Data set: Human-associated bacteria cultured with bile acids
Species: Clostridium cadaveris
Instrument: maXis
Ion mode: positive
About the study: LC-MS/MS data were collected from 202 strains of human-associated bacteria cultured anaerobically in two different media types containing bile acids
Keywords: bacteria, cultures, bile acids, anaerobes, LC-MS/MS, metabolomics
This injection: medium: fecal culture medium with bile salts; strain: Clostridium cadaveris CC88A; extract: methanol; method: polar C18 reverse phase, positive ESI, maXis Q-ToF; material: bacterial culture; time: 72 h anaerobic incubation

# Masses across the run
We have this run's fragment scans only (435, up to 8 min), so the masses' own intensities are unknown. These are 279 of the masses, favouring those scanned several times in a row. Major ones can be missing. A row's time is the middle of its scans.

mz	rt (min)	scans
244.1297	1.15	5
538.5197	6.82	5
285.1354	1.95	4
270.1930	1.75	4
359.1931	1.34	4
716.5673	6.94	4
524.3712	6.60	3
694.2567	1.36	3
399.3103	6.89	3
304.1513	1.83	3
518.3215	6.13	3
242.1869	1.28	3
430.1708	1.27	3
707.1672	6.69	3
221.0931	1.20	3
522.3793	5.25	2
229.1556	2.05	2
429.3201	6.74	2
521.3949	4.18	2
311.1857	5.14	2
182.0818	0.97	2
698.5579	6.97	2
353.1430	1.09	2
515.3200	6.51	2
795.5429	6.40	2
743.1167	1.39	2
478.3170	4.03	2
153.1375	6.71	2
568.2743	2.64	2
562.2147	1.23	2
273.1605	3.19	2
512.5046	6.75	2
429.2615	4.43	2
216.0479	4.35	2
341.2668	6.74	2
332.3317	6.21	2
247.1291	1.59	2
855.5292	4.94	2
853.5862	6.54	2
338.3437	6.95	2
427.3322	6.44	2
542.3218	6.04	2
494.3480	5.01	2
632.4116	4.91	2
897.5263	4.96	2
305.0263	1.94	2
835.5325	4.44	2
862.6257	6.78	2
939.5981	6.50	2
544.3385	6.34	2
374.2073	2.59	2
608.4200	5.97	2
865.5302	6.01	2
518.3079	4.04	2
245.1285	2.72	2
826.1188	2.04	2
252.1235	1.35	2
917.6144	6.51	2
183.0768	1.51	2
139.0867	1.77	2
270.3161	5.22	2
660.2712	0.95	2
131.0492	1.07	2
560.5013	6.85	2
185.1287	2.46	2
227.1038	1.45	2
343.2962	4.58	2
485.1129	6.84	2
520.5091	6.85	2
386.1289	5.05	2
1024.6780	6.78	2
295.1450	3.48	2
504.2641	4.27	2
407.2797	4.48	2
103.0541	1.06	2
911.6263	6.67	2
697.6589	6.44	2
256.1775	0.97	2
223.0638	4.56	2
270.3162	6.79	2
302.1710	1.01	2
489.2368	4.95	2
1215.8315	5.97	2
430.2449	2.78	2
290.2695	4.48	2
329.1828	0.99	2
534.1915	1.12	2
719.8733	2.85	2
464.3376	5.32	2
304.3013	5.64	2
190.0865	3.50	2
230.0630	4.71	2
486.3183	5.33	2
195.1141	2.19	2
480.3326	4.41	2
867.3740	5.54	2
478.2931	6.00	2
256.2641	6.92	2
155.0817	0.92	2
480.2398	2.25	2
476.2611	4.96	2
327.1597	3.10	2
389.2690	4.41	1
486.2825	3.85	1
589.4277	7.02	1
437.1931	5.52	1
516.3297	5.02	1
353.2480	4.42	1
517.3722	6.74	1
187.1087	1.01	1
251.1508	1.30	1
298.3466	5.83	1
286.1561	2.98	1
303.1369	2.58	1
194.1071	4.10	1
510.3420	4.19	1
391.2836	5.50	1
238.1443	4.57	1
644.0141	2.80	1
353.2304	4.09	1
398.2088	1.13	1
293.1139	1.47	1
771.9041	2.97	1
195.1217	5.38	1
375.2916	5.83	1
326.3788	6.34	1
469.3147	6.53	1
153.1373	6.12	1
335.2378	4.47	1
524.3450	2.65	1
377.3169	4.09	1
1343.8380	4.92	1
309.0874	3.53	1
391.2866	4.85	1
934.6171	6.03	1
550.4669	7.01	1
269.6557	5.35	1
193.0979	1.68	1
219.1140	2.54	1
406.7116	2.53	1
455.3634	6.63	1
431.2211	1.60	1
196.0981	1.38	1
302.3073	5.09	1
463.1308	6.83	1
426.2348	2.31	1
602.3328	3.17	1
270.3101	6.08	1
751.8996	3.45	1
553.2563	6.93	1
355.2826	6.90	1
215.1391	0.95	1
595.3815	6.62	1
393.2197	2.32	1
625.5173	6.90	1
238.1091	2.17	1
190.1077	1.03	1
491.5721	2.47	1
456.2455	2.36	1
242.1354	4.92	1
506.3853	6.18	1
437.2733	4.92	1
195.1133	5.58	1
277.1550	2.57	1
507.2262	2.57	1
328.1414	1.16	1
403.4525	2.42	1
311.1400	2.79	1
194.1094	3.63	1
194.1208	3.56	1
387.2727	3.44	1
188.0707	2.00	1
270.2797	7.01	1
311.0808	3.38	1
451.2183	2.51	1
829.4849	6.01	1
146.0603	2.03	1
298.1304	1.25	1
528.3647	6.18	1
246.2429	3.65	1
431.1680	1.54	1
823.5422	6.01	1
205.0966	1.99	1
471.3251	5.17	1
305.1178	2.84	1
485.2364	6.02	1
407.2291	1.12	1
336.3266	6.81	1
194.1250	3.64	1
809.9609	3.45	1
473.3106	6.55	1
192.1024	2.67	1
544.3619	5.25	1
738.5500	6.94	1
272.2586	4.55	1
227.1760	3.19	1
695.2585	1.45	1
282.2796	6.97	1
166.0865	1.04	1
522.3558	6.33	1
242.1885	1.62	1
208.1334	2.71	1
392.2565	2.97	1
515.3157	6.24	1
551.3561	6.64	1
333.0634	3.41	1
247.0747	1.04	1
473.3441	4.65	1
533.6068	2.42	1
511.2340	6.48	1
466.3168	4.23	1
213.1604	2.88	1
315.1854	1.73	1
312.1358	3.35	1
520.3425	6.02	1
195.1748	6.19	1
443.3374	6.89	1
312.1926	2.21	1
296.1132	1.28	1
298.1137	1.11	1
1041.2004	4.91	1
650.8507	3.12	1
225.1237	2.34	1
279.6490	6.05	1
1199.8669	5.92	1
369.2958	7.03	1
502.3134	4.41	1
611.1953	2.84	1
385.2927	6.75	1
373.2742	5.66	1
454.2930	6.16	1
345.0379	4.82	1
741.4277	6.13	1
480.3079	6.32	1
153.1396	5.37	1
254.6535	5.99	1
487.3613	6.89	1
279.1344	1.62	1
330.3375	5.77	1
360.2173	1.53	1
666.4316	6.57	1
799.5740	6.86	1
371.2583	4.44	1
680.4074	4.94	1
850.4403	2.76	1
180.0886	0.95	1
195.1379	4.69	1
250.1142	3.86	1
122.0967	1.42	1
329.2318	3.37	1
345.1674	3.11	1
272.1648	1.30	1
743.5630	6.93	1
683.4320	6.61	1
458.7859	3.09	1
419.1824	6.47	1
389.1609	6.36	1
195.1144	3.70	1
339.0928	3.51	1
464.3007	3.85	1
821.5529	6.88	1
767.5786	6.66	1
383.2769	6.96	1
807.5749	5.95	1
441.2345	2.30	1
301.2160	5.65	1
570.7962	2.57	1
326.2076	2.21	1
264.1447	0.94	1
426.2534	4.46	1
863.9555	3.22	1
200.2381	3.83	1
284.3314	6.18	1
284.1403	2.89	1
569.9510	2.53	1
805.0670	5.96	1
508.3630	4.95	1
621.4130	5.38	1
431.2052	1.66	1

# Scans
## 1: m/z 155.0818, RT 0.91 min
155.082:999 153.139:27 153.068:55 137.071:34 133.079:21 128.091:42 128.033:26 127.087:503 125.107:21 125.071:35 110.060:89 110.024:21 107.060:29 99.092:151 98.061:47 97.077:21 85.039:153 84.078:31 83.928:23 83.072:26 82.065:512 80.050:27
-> [M+H]+ of C7H10N2O2; probably Cyclo-prolylglycine, O=C1NCC(=O)N2CCCC12 or a near isomer. Estimated probability 0.79. Class: Carboxylic acids and derivatives.
Peak formulas, by exact mass:
- 155.082: C7H11N2O2+ precursor
- 137.071: C7H9N2O+ (loss of H2O)
- 127.087: C6H11N2O+ (loss of CO)
- 125.071: C6H9N2O+ (loss of CH2O)
- 110.060: C6H8NO+ (loss of CH3NO)
- 110.024: C5H4NO2+ (loss of C2H7N)
- 107.060: C6H7N2+ (loss of CH4O2)
- 99.092: C5H11N2+ (loss of C2O2)
- 85.039: C3H5N2O+ (loss of C4H6O)
- 82.065: C5H8N+ (loss of C2H3NO2)
- 80.050: C5H6N+ (loss of C2H5NO2)

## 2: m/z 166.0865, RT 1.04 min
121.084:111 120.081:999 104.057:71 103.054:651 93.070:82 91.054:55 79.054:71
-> Phenylalanine, C9H11NO2, [M+H]+, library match (level 2). SMILES NC(Cc1ccccc1)C(=O)O. (Organic acids and derivatives / Carboxylic acids and derivatives).
Peak formulas, by exact mass:
- 120.081: C8H10N+ phenylalanine immonium
- 103.054: C8H7+ (loss of CH5NO2)
- 93.070: C7H9+ (loss of C2H3NO2)
- 91.054: C7H7+ benzyl/tropylium
- 79.054: C6H7+ (loss of C3H5NO2)

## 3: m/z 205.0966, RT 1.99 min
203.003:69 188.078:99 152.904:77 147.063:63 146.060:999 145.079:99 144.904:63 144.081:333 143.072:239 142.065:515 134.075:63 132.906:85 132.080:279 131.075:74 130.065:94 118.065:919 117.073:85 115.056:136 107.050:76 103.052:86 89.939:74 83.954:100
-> Tentatively Tryptophan, NC(Cc1c[nH]c2ccccc12)C(=O)O (C11H12N2O2, [M+H]+). Estimated probability 0.68. Class: Indoles and derivatives.
Structure candidates for C11H12N2O2 [M+H]+, most likely first:
- 0.68 Tryptophan, NC(Cc1c[nH]c2ccccc12)C(=O)O
- 0.32 not listed
Peak formulas, by exact mass:
- 146.060: C9H8NO+ (loss of C2H5NO)
- 144.081: C10H10N+ (loss of CH3NO2)
- 142.065: C10H8N+ (loss of CH5NO2)
- 132.080: C9H10N+ (loss of C2H3NO2)
- 130.065: C9H8N+ (loss of C2H5NO2)
- 118.065: C8H8N+ (loss of C3H5NO2)
- 107.050: C7H7O+ (loss of C4H6N2O)

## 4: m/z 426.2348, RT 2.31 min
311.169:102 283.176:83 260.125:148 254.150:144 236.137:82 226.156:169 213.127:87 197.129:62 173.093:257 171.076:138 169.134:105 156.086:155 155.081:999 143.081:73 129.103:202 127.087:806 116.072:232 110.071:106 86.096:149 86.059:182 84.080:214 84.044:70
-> [M+H]+ of C19H31N5O6; a weak lead is CC(C)C(NC(=O)C1CCCN1C(=O)CN)C(=O)NCC(=O)N1CCCC1C(=O)O or something close to it. Estimated probability 0.69. Class: Polypeptides.
Peak formulas, by exact mass:
- 283.176: C13H23N4O3+ (loss of C6H9NO3)
- 260.125: C10H18N3O5+ (loss of C9H14N2O)
- 254.150: C12H20N3O3+ (loss of C7H12N2O3)
- 226.156: C11H20N3O2+
- 213.127: C15H17O+
- 197.129: C10H17N2O2+
- 173.093: C7H13N2O3+
- 171.076: C7H11N2O3+
- 169.134: C9H17N2O+
- 155.081: C7H11N2O2+
- 143.081: C6H11N2O2+
- 129.103: C6H13N2O+
- 127.087: C6H11N2O+
- 110.071: C5H8N3+
- 86.096: C5H12N+
- 86.059: C4H8NO+
- 84.044: C4H6NO+

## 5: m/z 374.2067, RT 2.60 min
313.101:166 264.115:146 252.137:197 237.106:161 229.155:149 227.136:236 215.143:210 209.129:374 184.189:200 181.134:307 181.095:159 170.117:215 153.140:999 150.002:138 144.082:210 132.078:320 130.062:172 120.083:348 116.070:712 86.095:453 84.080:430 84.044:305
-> Tentatively NC(Cc1ccccc1)C(=O)N1CCC(C(=O)N2CCCC2C(=O)O)CC1 (C20H27N3O4, [M+H]+). Estimated probability 0.68.
Structure candidates for C20H27N3O4 [M+H]+, most likely first:
- 0.68 NC(Cc1ccccc1)C(=O)N1CCC(C(=O)N2CCCC2C(=O)O)CC1
- 0.32 not listed
Peak formulas, by exact mass:
- 264.115: C18H16O2+•
- 252.137: C14H20O4+•
- 229.155: C11H21N2O3+ (loss of C9H7NO)
- 215.143: C15H19O+ (loss of C5H9N3O3)
- 209.129: C11H17N2O2+ (loss of C9H11NO2)
- 181.134: C10H17N2O+ (loss of C10H11NO3)
- 170.117: C9H16NO2+
- 153.140: C9H17N2+
- 132.078: C4H10N3O2+
- 84.080: C5H10N+
- 84.044: C4H6NO+

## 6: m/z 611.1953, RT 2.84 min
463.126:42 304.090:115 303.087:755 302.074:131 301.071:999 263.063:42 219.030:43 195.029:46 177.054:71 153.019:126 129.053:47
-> [M+H]+ of C28H34O15; probably Hesperidin, COc1ccc(C2CC(=O)c3c(O)cc(OC4OC(COC5OC(C)C(O)C(O)C5O)C(O)C(O)C4O)cc3O2)cc1O or a near isomer. Estimated probability 0.85. Class: Flavonoids.
Structure candidates for C28H34O15 [M+H]+, most likely first:
- 0.42 Hesperidin, COc1ccc(C2CC(=O)c3c(O)cc(OC4OC(COC5OC(C)C(O)C(O)C5O)C(O)C(O)C4O)cc3O2)cc1O
- 0.11 Neohesperidin, COc1ccc(C2CC(=O)c3c(O)cc(OC4OC(CO)C(O)C(O)C4OC4OC(C)C(O)C(O)C4O)cc3O2)cc1O
- 0.47 not listed
Peak formulas, by exact mass:
- 463.126: C22H23O11+ (loss of C6H12O4)
- 303.087: C16H15O6+
- 301.071: C16H13O6+
- 219.030: C11H7O5+
- 195.029: C9H7O5+
- 177.054: C10H9O3+
- 153.019: C7H5O4+

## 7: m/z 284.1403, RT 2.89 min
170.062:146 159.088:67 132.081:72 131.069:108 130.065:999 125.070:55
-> [M+H]+ of C16H17N3O2; a weak lead is cyclo(L-Trp-L-Pro), O=C1NC(Cc2c[nH]c3ccccc23)C(=O)N2CCCC12 or something close to it. A better scan would help confirm this. Estimated probability 0.52.
Peak formulas, by exact mass:
- 132.081: C9H10N+ (loss of C7H8N2O2)
- 130.065: C9H8N+ (loss of C7H10N2O2)
- 125.070: C6H9N2O+ (loss of C10H9NO)

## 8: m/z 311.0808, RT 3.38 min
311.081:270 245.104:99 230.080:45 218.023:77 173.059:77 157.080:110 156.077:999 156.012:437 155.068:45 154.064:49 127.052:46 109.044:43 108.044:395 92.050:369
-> Putatively Sulfadimethoxine (C12H14N4O4S, [M+H]+): COc1cc(NS(=O)(=O)c2ccc(N)cc2)nc(OC)n1 Alternative with the same formula: Sulfadoxine (COc1ncnc(NS(=O)(=O)c2ccc(N)cc2)c1OC). Compound class: Benzenoids > Benzene and substituted derivatives.
Peak formulas, by exact mass:
- 311.081: C12H15N4O4S+ precursor
- 245.104: C12H13N4O2+ (loss of H2O2S)
- 218.023: C6H8N3O4S+ (loss of C6H7N)
- 156.077: C6H10N3O2+ (loss of C6H5NO2S)
- 156.012: C6H6NO2S+ (loss of C6H9N3O2)
- 108.044: C6H6NO+
- 92.050: C6H6N+

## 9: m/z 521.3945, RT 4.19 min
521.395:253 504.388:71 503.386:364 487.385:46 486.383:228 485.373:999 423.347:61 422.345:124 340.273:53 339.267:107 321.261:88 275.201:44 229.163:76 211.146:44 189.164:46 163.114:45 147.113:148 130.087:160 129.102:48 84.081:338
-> Lys-DCA, CC(CCC(=O)NC(CCCCN)C(=O)O)C1CCC2C3CCC4CC(O)CCC4(C)C3CC(O)C12C or a close isomer (C30H52N2O5, [M+H]+). Estimated probability 0.91. Class: Steroids and steroid derivatives.
Structure candidates for C30H52N2O5 [M+H]+, most likely first:
- 0.14 Lys-DCA, CC(CCC(=O)NC(CCCCN)C(=O)O)C1CCC2C3CCC4CC(O)CCC4(C)C3CC(O)C12C
- 0.03 CC(CCC(=O)NCCCCC(N)C(=O)O)C1CCC2C3CCC4CC(O)CCC4(C)C3CC(O)C12C
- 0.83 not listed
Peak formulas, by exact mass:
- 521.395: C30H53N2O5+ precursor
- 503.386: C30H51N2O4+ (loss of H2O)
- 486.383: C30H50N2O3+•
- 485.373: C30H49N2O3+ (loss of 2 H2O)
- 275.201: C18H27O2+
- 189.164: C14H21+
- 147.113: C6H15N2O2+
- 130.087: C6H12NO2+
- 129.102: C6H13N2O+
- 84.081: C5H10N+

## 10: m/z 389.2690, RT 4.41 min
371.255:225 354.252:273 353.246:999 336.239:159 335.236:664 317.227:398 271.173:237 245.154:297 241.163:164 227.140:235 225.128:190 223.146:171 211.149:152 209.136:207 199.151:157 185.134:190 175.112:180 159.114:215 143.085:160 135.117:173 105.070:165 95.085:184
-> Tentatively 7-Ketodeoxycholic acid, CC(CCC(=O)O)C1CCC2C3C(=O)CC4CC(O)CCC4(C)C3CC(O)C12C (C24H38O5, [M+H-H2O]+). Estimated probability 0.68. Class: Steroids and steroid derivatives.
Structure candidates, most likely first:
- 0.68 7-Ketodeoxycholic acid, CC(CCC(=O)O)C1CCC2C3C(=O)CC4CC(O)CCC4(C)C3CC(O)C12C as [M+H-H2O]+
- 0.04 CC(CCC(=O)O)C1CCC2C3=CCC4CC(O)CCC4(C)C3=CC(O)C21C as [M+H]+
- 0.28 not listed
Peak formulas, by exact mass:
- 353.246: C24H33O2+ (loss of 2 H2O)
- 335.236: C24H31O+ (loss of 3 H2O)
- 317.227: C24H29+
- 245.154: C16H21O2+ (loss of C8H16O2)
- 211.149: C16H19+ (loss of C8H18O4)
- 175.112: C12H15O+
- 143.085: C11H11+
- 135.117: C10H15+
- 105.070: C8H9+
- 95.085: C7H11+

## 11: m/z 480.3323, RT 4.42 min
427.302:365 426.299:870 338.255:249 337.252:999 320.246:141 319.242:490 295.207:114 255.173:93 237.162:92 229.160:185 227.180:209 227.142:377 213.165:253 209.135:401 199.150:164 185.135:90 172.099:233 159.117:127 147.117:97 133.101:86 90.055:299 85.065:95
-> Level 2: Ala-CA | C27H45NO6 | [M+H]+ | CC(NC(=O)CCC(C)C1CCC2C3C(O)CC4CC(O)CCC4(C)C3CC(O)C12C)C(=O)O.
Peak formulas, by exact mass:
- 426.299: C27H40NO3+ (loss of 3 H2O)
- 337.252: C24H33O+
- 319.242: C24H31+
- 255.173: C18H23O+
- 237.162: C18H21+
- 227.180: C17H23+
- 227.142: C16H19O+
- 213.165: C16H21+
- 159.117: C12H15+
- 147.117: C11H15+
- 133.101: C10H13+
- 90.055: C3H8NO2+

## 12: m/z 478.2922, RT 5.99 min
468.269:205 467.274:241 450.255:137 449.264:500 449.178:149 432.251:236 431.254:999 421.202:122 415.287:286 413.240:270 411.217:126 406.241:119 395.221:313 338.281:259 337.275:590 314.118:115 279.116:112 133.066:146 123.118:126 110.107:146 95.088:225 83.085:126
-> LPE 18:2, C23H44NO7P, [M+H]+; lysophosphatidylethanolamine by its class-specific fragments.
Peak formulas, by exact mass:
- 449.264: C22H42O7P+ (loss of CH3N)
- 432.251: C21H39NO6P+ (loss of C2H6O)
- 431.254: C22H40O6P+ (loss of CH5NO)
- 337.275: C21H37O3+ (loss of C2H8NO4P)
- 133.066: C9H9O+
- 83.085: C6H11+

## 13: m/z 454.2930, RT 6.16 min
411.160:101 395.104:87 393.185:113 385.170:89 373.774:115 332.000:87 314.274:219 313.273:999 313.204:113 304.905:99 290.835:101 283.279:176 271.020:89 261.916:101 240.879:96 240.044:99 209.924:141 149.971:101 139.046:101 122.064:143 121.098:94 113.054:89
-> [M+H]+ of LPE 16:0, C21H44NO7P (rule-based lipid annotation). Branching and the place of the chain on the backbone are not determined.
Peak formulas, by exact mass:
- 313.273: C19H37O3+ (loss of C2H8NO4P)

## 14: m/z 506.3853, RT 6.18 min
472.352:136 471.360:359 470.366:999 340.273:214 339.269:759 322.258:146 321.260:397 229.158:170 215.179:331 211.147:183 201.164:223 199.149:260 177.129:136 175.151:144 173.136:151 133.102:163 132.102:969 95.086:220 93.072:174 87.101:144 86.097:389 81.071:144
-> [M+H]+ of C30H51NO5; probably leucinodeoxycholic acid, CC(C)CC(NC(=O)CCC(C)C1CCC2C3CCC4CC(O)CCC4(C)C3CC(O)C12C)C(=O)O or a near isomer. Estimated probability 0.72. Class: Steroids and steroid derivatives.
Peak formulas, by exact mass:
- 472.352: C30H48O4+•
- 470.366: C30H48NO3+ (loss of 2 H2O)
- 322.258: C16H36NO5+ (loss of C14H16)
- 229.158: C16H21O+
- 215.179: C16H23+
- 201.164: C15H21+
- 199.149: C15H19+
- 132.102: C6H14NO2+
- 95.086: C7H11+
- 86.097: C5H12N+

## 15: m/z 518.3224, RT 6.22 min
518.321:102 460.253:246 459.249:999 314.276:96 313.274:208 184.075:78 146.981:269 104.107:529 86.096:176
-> C24H50NO7P, [M+Na]+: LPC 16:0 or an isomer (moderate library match). Branching and the place of the chain on the backbone are not determined. (lysophosphatidylcholine).
Peak formulas, by exact mass:
- 518.321: C24H50NNaO7P+ precursor
- 459.249: C21H41NaO7P+ (loss of C3H9N)
- 313.274: C19H37O3+
- 146.981: C2H5NaO4P+
- 104.107: C5H14NO+
- 86.096: C5H12N+

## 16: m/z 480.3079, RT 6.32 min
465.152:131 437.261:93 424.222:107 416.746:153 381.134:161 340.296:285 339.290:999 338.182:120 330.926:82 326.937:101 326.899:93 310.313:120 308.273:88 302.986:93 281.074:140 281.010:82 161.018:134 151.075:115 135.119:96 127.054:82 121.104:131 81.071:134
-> Level 3: LPE 18:1 | C23H46NO7P | [M+H]+.
Peak formulas, by exact mass:
- 339.290: C21H39O3+ (loss of C2H8NO4P)
- 151.075: C9H11O2+
- 127.054: C10H7+

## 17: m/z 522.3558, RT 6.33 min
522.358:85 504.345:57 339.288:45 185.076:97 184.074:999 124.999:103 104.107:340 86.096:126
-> Level 3: LPC 18:1 | C26H52NO7P | [M+H]+.
Peak formulas, by exact mass:
- 522.358: C26H53NO7P+ precursor
- 504.345: C26H51NO6P+ (loss of H2O)
- 339.288: C21H39O3+ (loss of C5H14NO4P)
- 184.074: C5H15NO4P+
- 124.999: C2H6O4P+
- 104.107: C5H14NO+
- 86.096: C5H12N+

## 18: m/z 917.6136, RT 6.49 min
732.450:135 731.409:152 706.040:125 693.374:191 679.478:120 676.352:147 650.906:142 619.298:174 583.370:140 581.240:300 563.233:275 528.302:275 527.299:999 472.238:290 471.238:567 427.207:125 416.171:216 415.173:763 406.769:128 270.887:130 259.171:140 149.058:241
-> Tentatively CC(C)(C)c1cc(CCC(=O)OCC(CO)(COC(=O)CCc2cc(C(C)(C)C)c(O)c(C(C)(C)C)c2)COC(=O)CCc2cc(C(C)(C)C)c(O)c(C(C)(C)C)c2)cc(C(C)(C)C)c1O (C56H84O10, [M+H]+). A better scan would help confirm this. Estimated probability 0.66.
Structure candidates for C56H84O10 [M+H]+, most likely first:
- 0.66 CC(C)(C)c1cc(CCC(=O)OCC(CO)(COC(=O)CCc2cc(C(C)(C)C)c(O)c(C(C)(C)C)c2)COC(=O)CCc2cc(C(C)(C)C)c(O)c(C(C)(C)C)c2)cc(C(C)(C)C)c1O
- 0.34 not listed
Peak formulas, by exact mass:
- 679.478: C39H67O9+
- 581.240: C32H37O10+
- 527.299: C31H43O7+
- 472.238: C34H32O2+•
- 471.238: C27H35O7+
- 427.207: C32H27O+
- 415.173: C23H27O7+
- 259.171: C17H23O2+

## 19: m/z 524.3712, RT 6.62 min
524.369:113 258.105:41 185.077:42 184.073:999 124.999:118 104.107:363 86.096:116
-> Level 3: LPC 18:0 | C26H54NO7P | [M+H]+.
Peak formulas, by exact mass:
- 524.369: C26H55NO7P+ precursor
- 184.073: C5H15NO4P+
- 124.999: C2H6O4P+
- 104.107: C5H14NO+
- 86.096: C5H12N+

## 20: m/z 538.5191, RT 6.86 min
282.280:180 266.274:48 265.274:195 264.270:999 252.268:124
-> Lipid: Cer 18:1;O2/16:0 (C34H67NO3, [M+H]+). Double-bond positions are not determined.
Peak formulas, by exact mass:
- 282.280: C18H36NO+
- 264.270: C18H34N+
- 252.268: C17H34N+

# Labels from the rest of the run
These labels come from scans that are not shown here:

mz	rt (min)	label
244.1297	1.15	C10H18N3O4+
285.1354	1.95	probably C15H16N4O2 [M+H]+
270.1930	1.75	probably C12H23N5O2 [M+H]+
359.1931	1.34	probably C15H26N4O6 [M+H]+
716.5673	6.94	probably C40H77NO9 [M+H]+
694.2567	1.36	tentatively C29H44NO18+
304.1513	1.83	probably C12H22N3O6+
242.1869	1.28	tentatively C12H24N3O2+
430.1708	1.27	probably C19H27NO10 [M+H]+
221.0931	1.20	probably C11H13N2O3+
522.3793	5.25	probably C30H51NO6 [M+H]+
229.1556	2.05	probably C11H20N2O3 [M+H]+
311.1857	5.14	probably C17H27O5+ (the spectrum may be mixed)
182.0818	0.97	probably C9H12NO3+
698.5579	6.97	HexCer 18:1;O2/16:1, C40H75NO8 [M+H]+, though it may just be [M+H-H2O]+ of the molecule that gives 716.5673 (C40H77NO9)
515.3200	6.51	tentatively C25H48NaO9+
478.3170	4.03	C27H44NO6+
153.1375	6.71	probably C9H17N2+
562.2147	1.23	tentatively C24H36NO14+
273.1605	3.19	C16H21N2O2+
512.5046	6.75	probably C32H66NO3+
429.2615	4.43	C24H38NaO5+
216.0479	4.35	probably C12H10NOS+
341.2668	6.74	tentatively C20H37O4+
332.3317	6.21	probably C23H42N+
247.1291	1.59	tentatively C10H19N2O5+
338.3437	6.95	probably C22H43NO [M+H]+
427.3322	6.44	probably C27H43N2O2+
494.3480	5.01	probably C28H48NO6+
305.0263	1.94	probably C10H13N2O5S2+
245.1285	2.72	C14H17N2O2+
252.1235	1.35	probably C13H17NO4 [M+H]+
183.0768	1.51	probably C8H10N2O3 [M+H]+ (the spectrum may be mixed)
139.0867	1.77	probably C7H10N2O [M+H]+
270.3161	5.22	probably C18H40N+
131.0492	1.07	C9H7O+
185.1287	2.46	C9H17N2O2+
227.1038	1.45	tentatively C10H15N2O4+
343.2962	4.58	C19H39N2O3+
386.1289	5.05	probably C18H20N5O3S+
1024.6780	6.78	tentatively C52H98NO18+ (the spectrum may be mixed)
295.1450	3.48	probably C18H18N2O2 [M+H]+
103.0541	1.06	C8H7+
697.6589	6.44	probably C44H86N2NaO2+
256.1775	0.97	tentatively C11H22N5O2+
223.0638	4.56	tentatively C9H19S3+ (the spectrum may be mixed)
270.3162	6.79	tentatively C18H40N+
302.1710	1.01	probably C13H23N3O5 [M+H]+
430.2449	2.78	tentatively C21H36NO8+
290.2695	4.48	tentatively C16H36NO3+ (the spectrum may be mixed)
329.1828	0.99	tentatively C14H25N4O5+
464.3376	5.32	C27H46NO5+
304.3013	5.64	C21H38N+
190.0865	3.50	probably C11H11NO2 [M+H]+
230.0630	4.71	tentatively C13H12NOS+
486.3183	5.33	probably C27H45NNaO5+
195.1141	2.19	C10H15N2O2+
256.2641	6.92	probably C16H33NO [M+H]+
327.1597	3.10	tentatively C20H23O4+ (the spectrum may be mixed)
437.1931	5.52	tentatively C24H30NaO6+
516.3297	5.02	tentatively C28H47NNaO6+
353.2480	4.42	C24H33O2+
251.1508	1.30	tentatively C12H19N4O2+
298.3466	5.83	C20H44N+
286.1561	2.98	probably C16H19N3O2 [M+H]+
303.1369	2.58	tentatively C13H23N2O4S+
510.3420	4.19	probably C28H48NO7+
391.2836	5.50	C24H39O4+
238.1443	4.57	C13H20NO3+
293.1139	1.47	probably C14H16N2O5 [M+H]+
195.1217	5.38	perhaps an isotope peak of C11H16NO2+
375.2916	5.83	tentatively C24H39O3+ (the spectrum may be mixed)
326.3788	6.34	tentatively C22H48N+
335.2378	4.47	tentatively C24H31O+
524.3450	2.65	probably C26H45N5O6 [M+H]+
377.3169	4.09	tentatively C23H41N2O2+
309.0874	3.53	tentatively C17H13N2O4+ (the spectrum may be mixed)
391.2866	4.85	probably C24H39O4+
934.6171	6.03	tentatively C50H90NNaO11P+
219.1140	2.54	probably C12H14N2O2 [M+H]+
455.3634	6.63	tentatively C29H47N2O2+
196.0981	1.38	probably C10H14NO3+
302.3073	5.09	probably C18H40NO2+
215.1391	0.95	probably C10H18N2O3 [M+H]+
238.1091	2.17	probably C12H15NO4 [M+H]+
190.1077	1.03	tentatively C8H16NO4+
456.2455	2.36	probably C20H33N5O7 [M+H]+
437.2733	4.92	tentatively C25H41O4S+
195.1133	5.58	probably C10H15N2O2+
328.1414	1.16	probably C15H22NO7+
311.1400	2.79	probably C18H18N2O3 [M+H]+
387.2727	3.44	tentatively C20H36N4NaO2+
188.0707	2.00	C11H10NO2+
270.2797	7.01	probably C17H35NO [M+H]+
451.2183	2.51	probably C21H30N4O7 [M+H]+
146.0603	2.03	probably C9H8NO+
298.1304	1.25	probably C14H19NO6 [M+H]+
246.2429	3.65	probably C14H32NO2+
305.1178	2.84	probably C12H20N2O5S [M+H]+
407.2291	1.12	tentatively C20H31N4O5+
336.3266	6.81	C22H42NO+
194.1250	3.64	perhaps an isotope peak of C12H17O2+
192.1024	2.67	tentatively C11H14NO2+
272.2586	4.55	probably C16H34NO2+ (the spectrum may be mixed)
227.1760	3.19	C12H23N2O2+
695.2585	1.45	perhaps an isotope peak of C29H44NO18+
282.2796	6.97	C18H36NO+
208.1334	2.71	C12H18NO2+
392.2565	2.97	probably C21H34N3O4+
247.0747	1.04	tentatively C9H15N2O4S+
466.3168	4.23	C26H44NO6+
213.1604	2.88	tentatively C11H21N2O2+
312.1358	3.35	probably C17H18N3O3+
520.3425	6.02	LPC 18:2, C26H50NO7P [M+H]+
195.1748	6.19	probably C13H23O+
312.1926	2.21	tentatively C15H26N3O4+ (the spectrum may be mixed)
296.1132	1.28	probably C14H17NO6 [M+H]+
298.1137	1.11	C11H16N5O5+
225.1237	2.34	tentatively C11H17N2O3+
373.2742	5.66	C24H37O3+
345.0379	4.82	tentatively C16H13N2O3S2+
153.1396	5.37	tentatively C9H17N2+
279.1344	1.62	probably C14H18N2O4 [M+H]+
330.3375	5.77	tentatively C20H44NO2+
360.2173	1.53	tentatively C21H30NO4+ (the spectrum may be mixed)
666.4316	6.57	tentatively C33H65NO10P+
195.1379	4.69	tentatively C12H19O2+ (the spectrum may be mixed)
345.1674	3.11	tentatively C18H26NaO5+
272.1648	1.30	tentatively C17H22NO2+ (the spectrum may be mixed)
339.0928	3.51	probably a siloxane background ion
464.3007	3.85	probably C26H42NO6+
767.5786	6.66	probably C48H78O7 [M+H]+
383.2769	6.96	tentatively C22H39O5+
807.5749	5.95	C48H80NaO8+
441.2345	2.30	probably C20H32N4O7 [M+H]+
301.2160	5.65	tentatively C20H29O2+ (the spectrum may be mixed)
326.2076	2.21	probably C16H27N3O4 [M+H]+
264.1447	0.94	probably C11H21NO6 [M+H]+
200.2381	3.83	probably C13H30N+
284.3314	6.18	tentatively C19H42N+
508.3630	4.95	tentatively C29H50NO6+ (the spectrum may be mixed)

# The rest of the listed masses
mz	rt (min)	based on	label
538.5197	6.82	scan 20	Cer 18:1;O2/16:0, C34H67NO3 [M+H]+
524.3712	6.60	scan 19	LPC 18:0, C26H54NO7P [M+H]+
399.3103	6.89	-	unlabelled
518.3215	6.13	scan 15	tentatively LPC 16:0 or an isomer, C24H50NO7P [M+Na]+
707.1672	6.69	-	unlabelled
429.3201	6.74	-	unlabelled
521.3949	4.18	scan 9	Lys-DCA or an isomer, C30H52N2O5 [M+H]+
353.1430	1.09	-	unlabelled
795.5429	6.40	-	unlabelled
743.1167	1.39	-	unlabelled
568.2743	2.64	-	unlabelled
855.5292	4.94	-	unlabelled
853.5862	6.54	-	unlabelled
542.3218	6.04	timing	probably [M+Na]+ of the molecule that gives 520.3425 (LPC 18:2)
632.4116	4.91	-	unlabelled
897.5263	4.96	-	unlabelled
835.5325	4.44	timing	probably [2M+Na]+ of the molecule that gives 389.2690 (tentatively 7-Ketodeoxycholic acid)
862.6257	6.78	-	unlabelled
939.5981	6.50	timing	probably [M+Na]+ of the molecule that gives 917.6144 (C56H84O10), usually a lab contaminant
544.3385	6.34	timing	probably [M+Na]+ of the molecule that gives 522.3558 (LPC 18:1)
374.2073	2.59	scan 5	tentatively NC(Cc1ccccc1)C(=O)N1CCC(C(=O)N2CCCC2C(=O)O)CC1, C20H27N3O4 [M+H]+
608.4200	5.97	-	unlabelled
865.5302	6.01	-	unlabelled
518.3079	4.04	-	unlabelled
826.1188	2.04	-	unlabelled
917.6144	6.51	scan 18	tentatively CC(C)(C)c1cc(CCC(=O)OCC(CO)(COC(=O)CCc2cc(C(C)(C)C)c(O)c(C(C)(C)C)c2)COC(=O)CCc2cc(C(C)(C)C)c(O)c(C(C)(C)C)c2)cc(C(C)(C)C)c1O, C56H84O10 [M+H]+, usually a lab contaminant
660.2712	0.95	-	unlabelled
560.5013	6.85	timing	probably [M+Na]+ of the molecule that gives 538.5197 (Cer 18:1;O2/16:0)
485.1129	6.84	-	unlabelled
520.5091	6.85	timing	probably [M+H-H2O]+ of the molecule that gives 538.5197 (Cer 18:1;O2/16:0)
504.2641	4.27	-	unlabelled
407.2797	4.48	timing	probably [M+H]+ of the molecule that gives 389.2690 (tentatively 7-Ketodeoxycholic acid)
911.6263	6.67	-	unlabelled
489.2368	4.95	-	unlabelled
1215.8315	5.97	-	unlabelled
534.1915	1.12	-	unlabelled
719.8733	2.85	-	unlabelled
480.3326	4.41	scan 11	putatively Ala-CA, C27H45NO6 [M+H]+
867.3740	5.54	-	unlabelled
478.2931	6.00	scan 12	LPE 18:2, C23H44NO7P [M+H]+
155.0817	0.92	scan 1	likely Cyclo-prolylglycine or an isomer, C7H10N2O2 [M+H]+
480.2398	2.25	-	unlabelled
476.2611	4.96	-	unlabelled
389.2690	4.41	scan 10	tentatively 7-Ketodeoxycholic acid, C24H38O5 [M+H-H2O]+
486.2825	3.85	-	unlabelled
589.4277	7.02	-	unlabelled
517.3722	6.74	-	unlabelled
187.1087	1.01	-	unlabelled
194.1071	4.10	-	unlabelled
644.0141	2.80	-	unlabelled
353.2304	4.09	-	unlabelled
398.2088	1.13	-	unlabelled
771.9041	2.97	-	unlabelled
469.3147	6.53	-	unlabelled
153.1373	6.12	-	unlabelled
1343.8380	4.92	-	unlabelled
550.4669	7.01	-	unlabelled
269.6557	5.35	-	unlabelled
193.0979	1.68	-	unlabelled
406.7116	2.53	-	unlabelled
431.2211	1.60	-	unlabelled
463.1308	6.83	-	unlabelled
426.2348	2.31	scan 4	tentatively CC(C)C(NC(=O)C1CCCN1C(=O)CN)C(=O)NCC(=O)N1CCCC1C(=O)O or an isomer, C19H31N5O6 [M+H]+
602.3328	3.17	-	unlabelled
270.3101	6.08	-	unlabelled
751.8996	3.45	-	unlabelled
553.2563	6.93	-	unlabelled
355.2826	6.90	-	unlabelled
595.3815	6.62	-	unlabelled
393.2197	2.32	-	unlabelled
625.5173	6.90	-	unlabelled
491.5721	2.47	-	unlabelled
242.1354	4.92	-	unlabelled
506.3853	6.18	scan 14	likely leucinodeoxycholic acid or an isomer, C30H51NO5 [M+H]+
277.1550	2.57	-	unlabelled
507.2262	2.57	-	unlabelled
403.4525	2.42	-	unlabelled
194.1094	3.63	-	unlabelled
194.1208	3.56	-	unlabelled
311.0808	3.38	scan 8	putatively Sulfadimethoxine or an isomer, C12H14N4O4S [M+H]+, often an added standard
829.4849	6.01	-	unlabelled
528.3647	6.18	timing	probably [M+Na]+ of the molecule that gives 506.3853 (likely leucinodeoxycholic acid or an isomer)
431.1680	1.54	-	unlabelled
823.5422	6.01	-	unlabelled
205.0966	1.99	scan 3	tentatively Tryptophan, C11H12N2O2 [M+H]+
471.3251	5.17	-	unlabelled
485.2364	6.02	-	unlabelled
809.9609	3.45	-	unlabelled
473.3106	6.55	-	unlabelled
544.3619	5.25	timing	probably [M+Na]+ of the molecule that gives 522.3793 (C30H51NO6)
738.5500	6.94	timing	probably [M+Na]+ of the molecule that gives 716.5673 (C40H77NO9)
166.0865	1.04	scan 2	putatively Phenylalanine, C9H11NO2 [M+H]+
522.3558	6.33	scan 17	LPC 18:1, C26H52NO7P [M+H]+
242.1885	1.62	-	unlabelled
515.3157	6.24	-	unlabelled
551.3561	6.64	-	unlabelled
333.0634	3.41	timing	probably [M+Na]+ of the molecule that gives 311.0808 (putatively Sulfadimethoxine or an isomer), often an added standard
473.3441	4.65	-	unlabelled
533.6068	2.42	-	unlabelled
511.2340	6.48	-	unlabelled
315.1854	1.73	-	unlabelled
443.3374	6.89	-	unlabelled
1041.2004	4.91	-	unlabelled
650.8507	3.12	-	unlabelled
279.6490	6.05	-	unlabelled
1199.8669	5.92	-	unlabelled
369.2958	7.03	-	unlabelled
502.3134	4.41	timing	probably [M+Na]+ of the molecule that gives 480.3326 (putatively Ala-CA)
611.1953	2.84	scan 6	likely Hesperidin or an isomer, C28H34O15 [M+H]+
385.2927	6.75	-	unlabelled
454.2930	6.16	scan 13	LPE 16:0, C21H44NO7P [M+H]+
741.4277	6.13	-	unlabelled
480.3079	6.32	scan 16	LPE 18:1, C23H46NO7P [M+H]+
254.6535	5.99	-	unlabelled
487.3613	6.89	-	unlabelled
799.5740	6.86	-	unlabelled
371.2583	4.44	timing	probably [M+H-2H2O]+ of the molecule that gives 389.2690 (tentatively 7-Ketodeoxycholic acid)
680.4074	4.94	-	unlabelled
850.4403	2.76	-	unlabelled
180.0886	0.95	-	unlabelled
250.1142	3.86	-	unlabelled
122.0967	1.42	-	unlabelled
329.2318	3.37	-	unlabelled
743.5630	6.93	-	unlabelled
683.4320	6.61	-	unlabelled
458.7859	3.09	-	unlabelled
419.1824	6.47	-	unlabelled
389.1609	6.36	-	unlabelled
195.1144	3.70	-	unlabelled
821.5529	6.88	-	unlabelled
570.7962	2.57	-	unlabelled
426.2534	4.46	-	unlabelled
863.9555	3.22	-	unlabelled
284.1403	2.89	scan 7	tentatively cyclo(L-Trp-L-Pro) or an isomer, C16H17N3O2 [M+H]+
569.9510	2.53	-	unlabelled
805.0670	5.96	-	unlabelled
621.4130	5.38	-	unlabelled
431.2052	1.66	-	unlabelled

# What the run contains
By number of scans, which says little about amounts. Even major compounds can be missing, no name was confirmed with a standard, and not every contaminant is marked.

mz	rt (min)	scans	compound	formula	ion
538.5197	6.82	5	Cer 18:1;O2/16:0	C34H67NO3	[M+H]+
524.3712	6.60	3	LPC 18:0	C26H54NO7P	[M+H]+
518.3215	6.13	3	tentatively LPC 16:0 or an isomer	C24H50NO7P	[M+Na]+
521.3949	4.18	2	Lys-DCA or an isomer	C30H52N2O5	[M+H]+
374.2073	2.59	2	tentatively NC(Cc1ccccc1)C(=O)N1CCC(C(=O)N2CCCC2C(=O)O)CC1	C20H27N3O4	[M+H]+
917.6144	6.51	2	tentatively CC(C)(C)c1cc(CCC(=O)OCC(CO)(COC(=O)CCc2cc(C(C)(C)C)c(O)c(C(C)(C)C)c2)COC(=O)CCc2cc(C(C)(C)C)c(O)c(C(C)(C)C)c2)cc(C(C)(C)C)c1O, usually a lab contaminant	C56H84O10	[M+H]+
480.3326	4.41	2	putatively Ala-CA	C27H45NO6	[M+H]+
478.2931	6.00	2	LPE 18:2	C23H44NO7P	[M+H]+
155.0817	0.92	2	likely Cyclo-prolylglycine or an isomer	C7H10N2O2	[M+H]+
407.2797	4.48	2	tentatively 7-Ketodeoxycholic acid	C24H38O5	probably [M+H]+
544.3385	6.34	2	LPC 18:1	C26H52NO7P	probably [M+Na]+
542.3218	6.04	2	LPC 18:2	C26H50NO7P	probably [M+Na]+
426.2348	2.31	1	tentatively CC(C)C(NC(=O)C1CCCN1C(=O)CN)C(=O)NCC(=O)N1CCCC1C(=O)O or an isomer	C19H31N5O6	[M+H]+
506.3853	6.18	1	likely leucinodeoxycholic acid or an isomer	C30H51NO5	[M+H]+
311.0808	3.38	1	putatively Sulfadimethoxine or an isomer, often an added standard	C12H14N4O4S	[M+H]+
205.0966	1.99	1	tentatively Tryptophan	C11H12N2O2	[M+H]+
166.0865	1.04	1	putatively Phenylalanine	C9H11NO2	[M+H]+
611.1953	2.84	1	likely Hesperidin or an isomer	C28H34O15	[M+H]+
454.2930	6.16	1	LPE 16:0	C21H44NO7P	[M+H]+
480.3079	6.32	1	LPE 18:1	C23H46NO7P	[M+H]+
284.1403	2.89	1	tentatively cyclo(L-Trp-L-Pro) or an isomer	C16H17N3O2	[M+H]+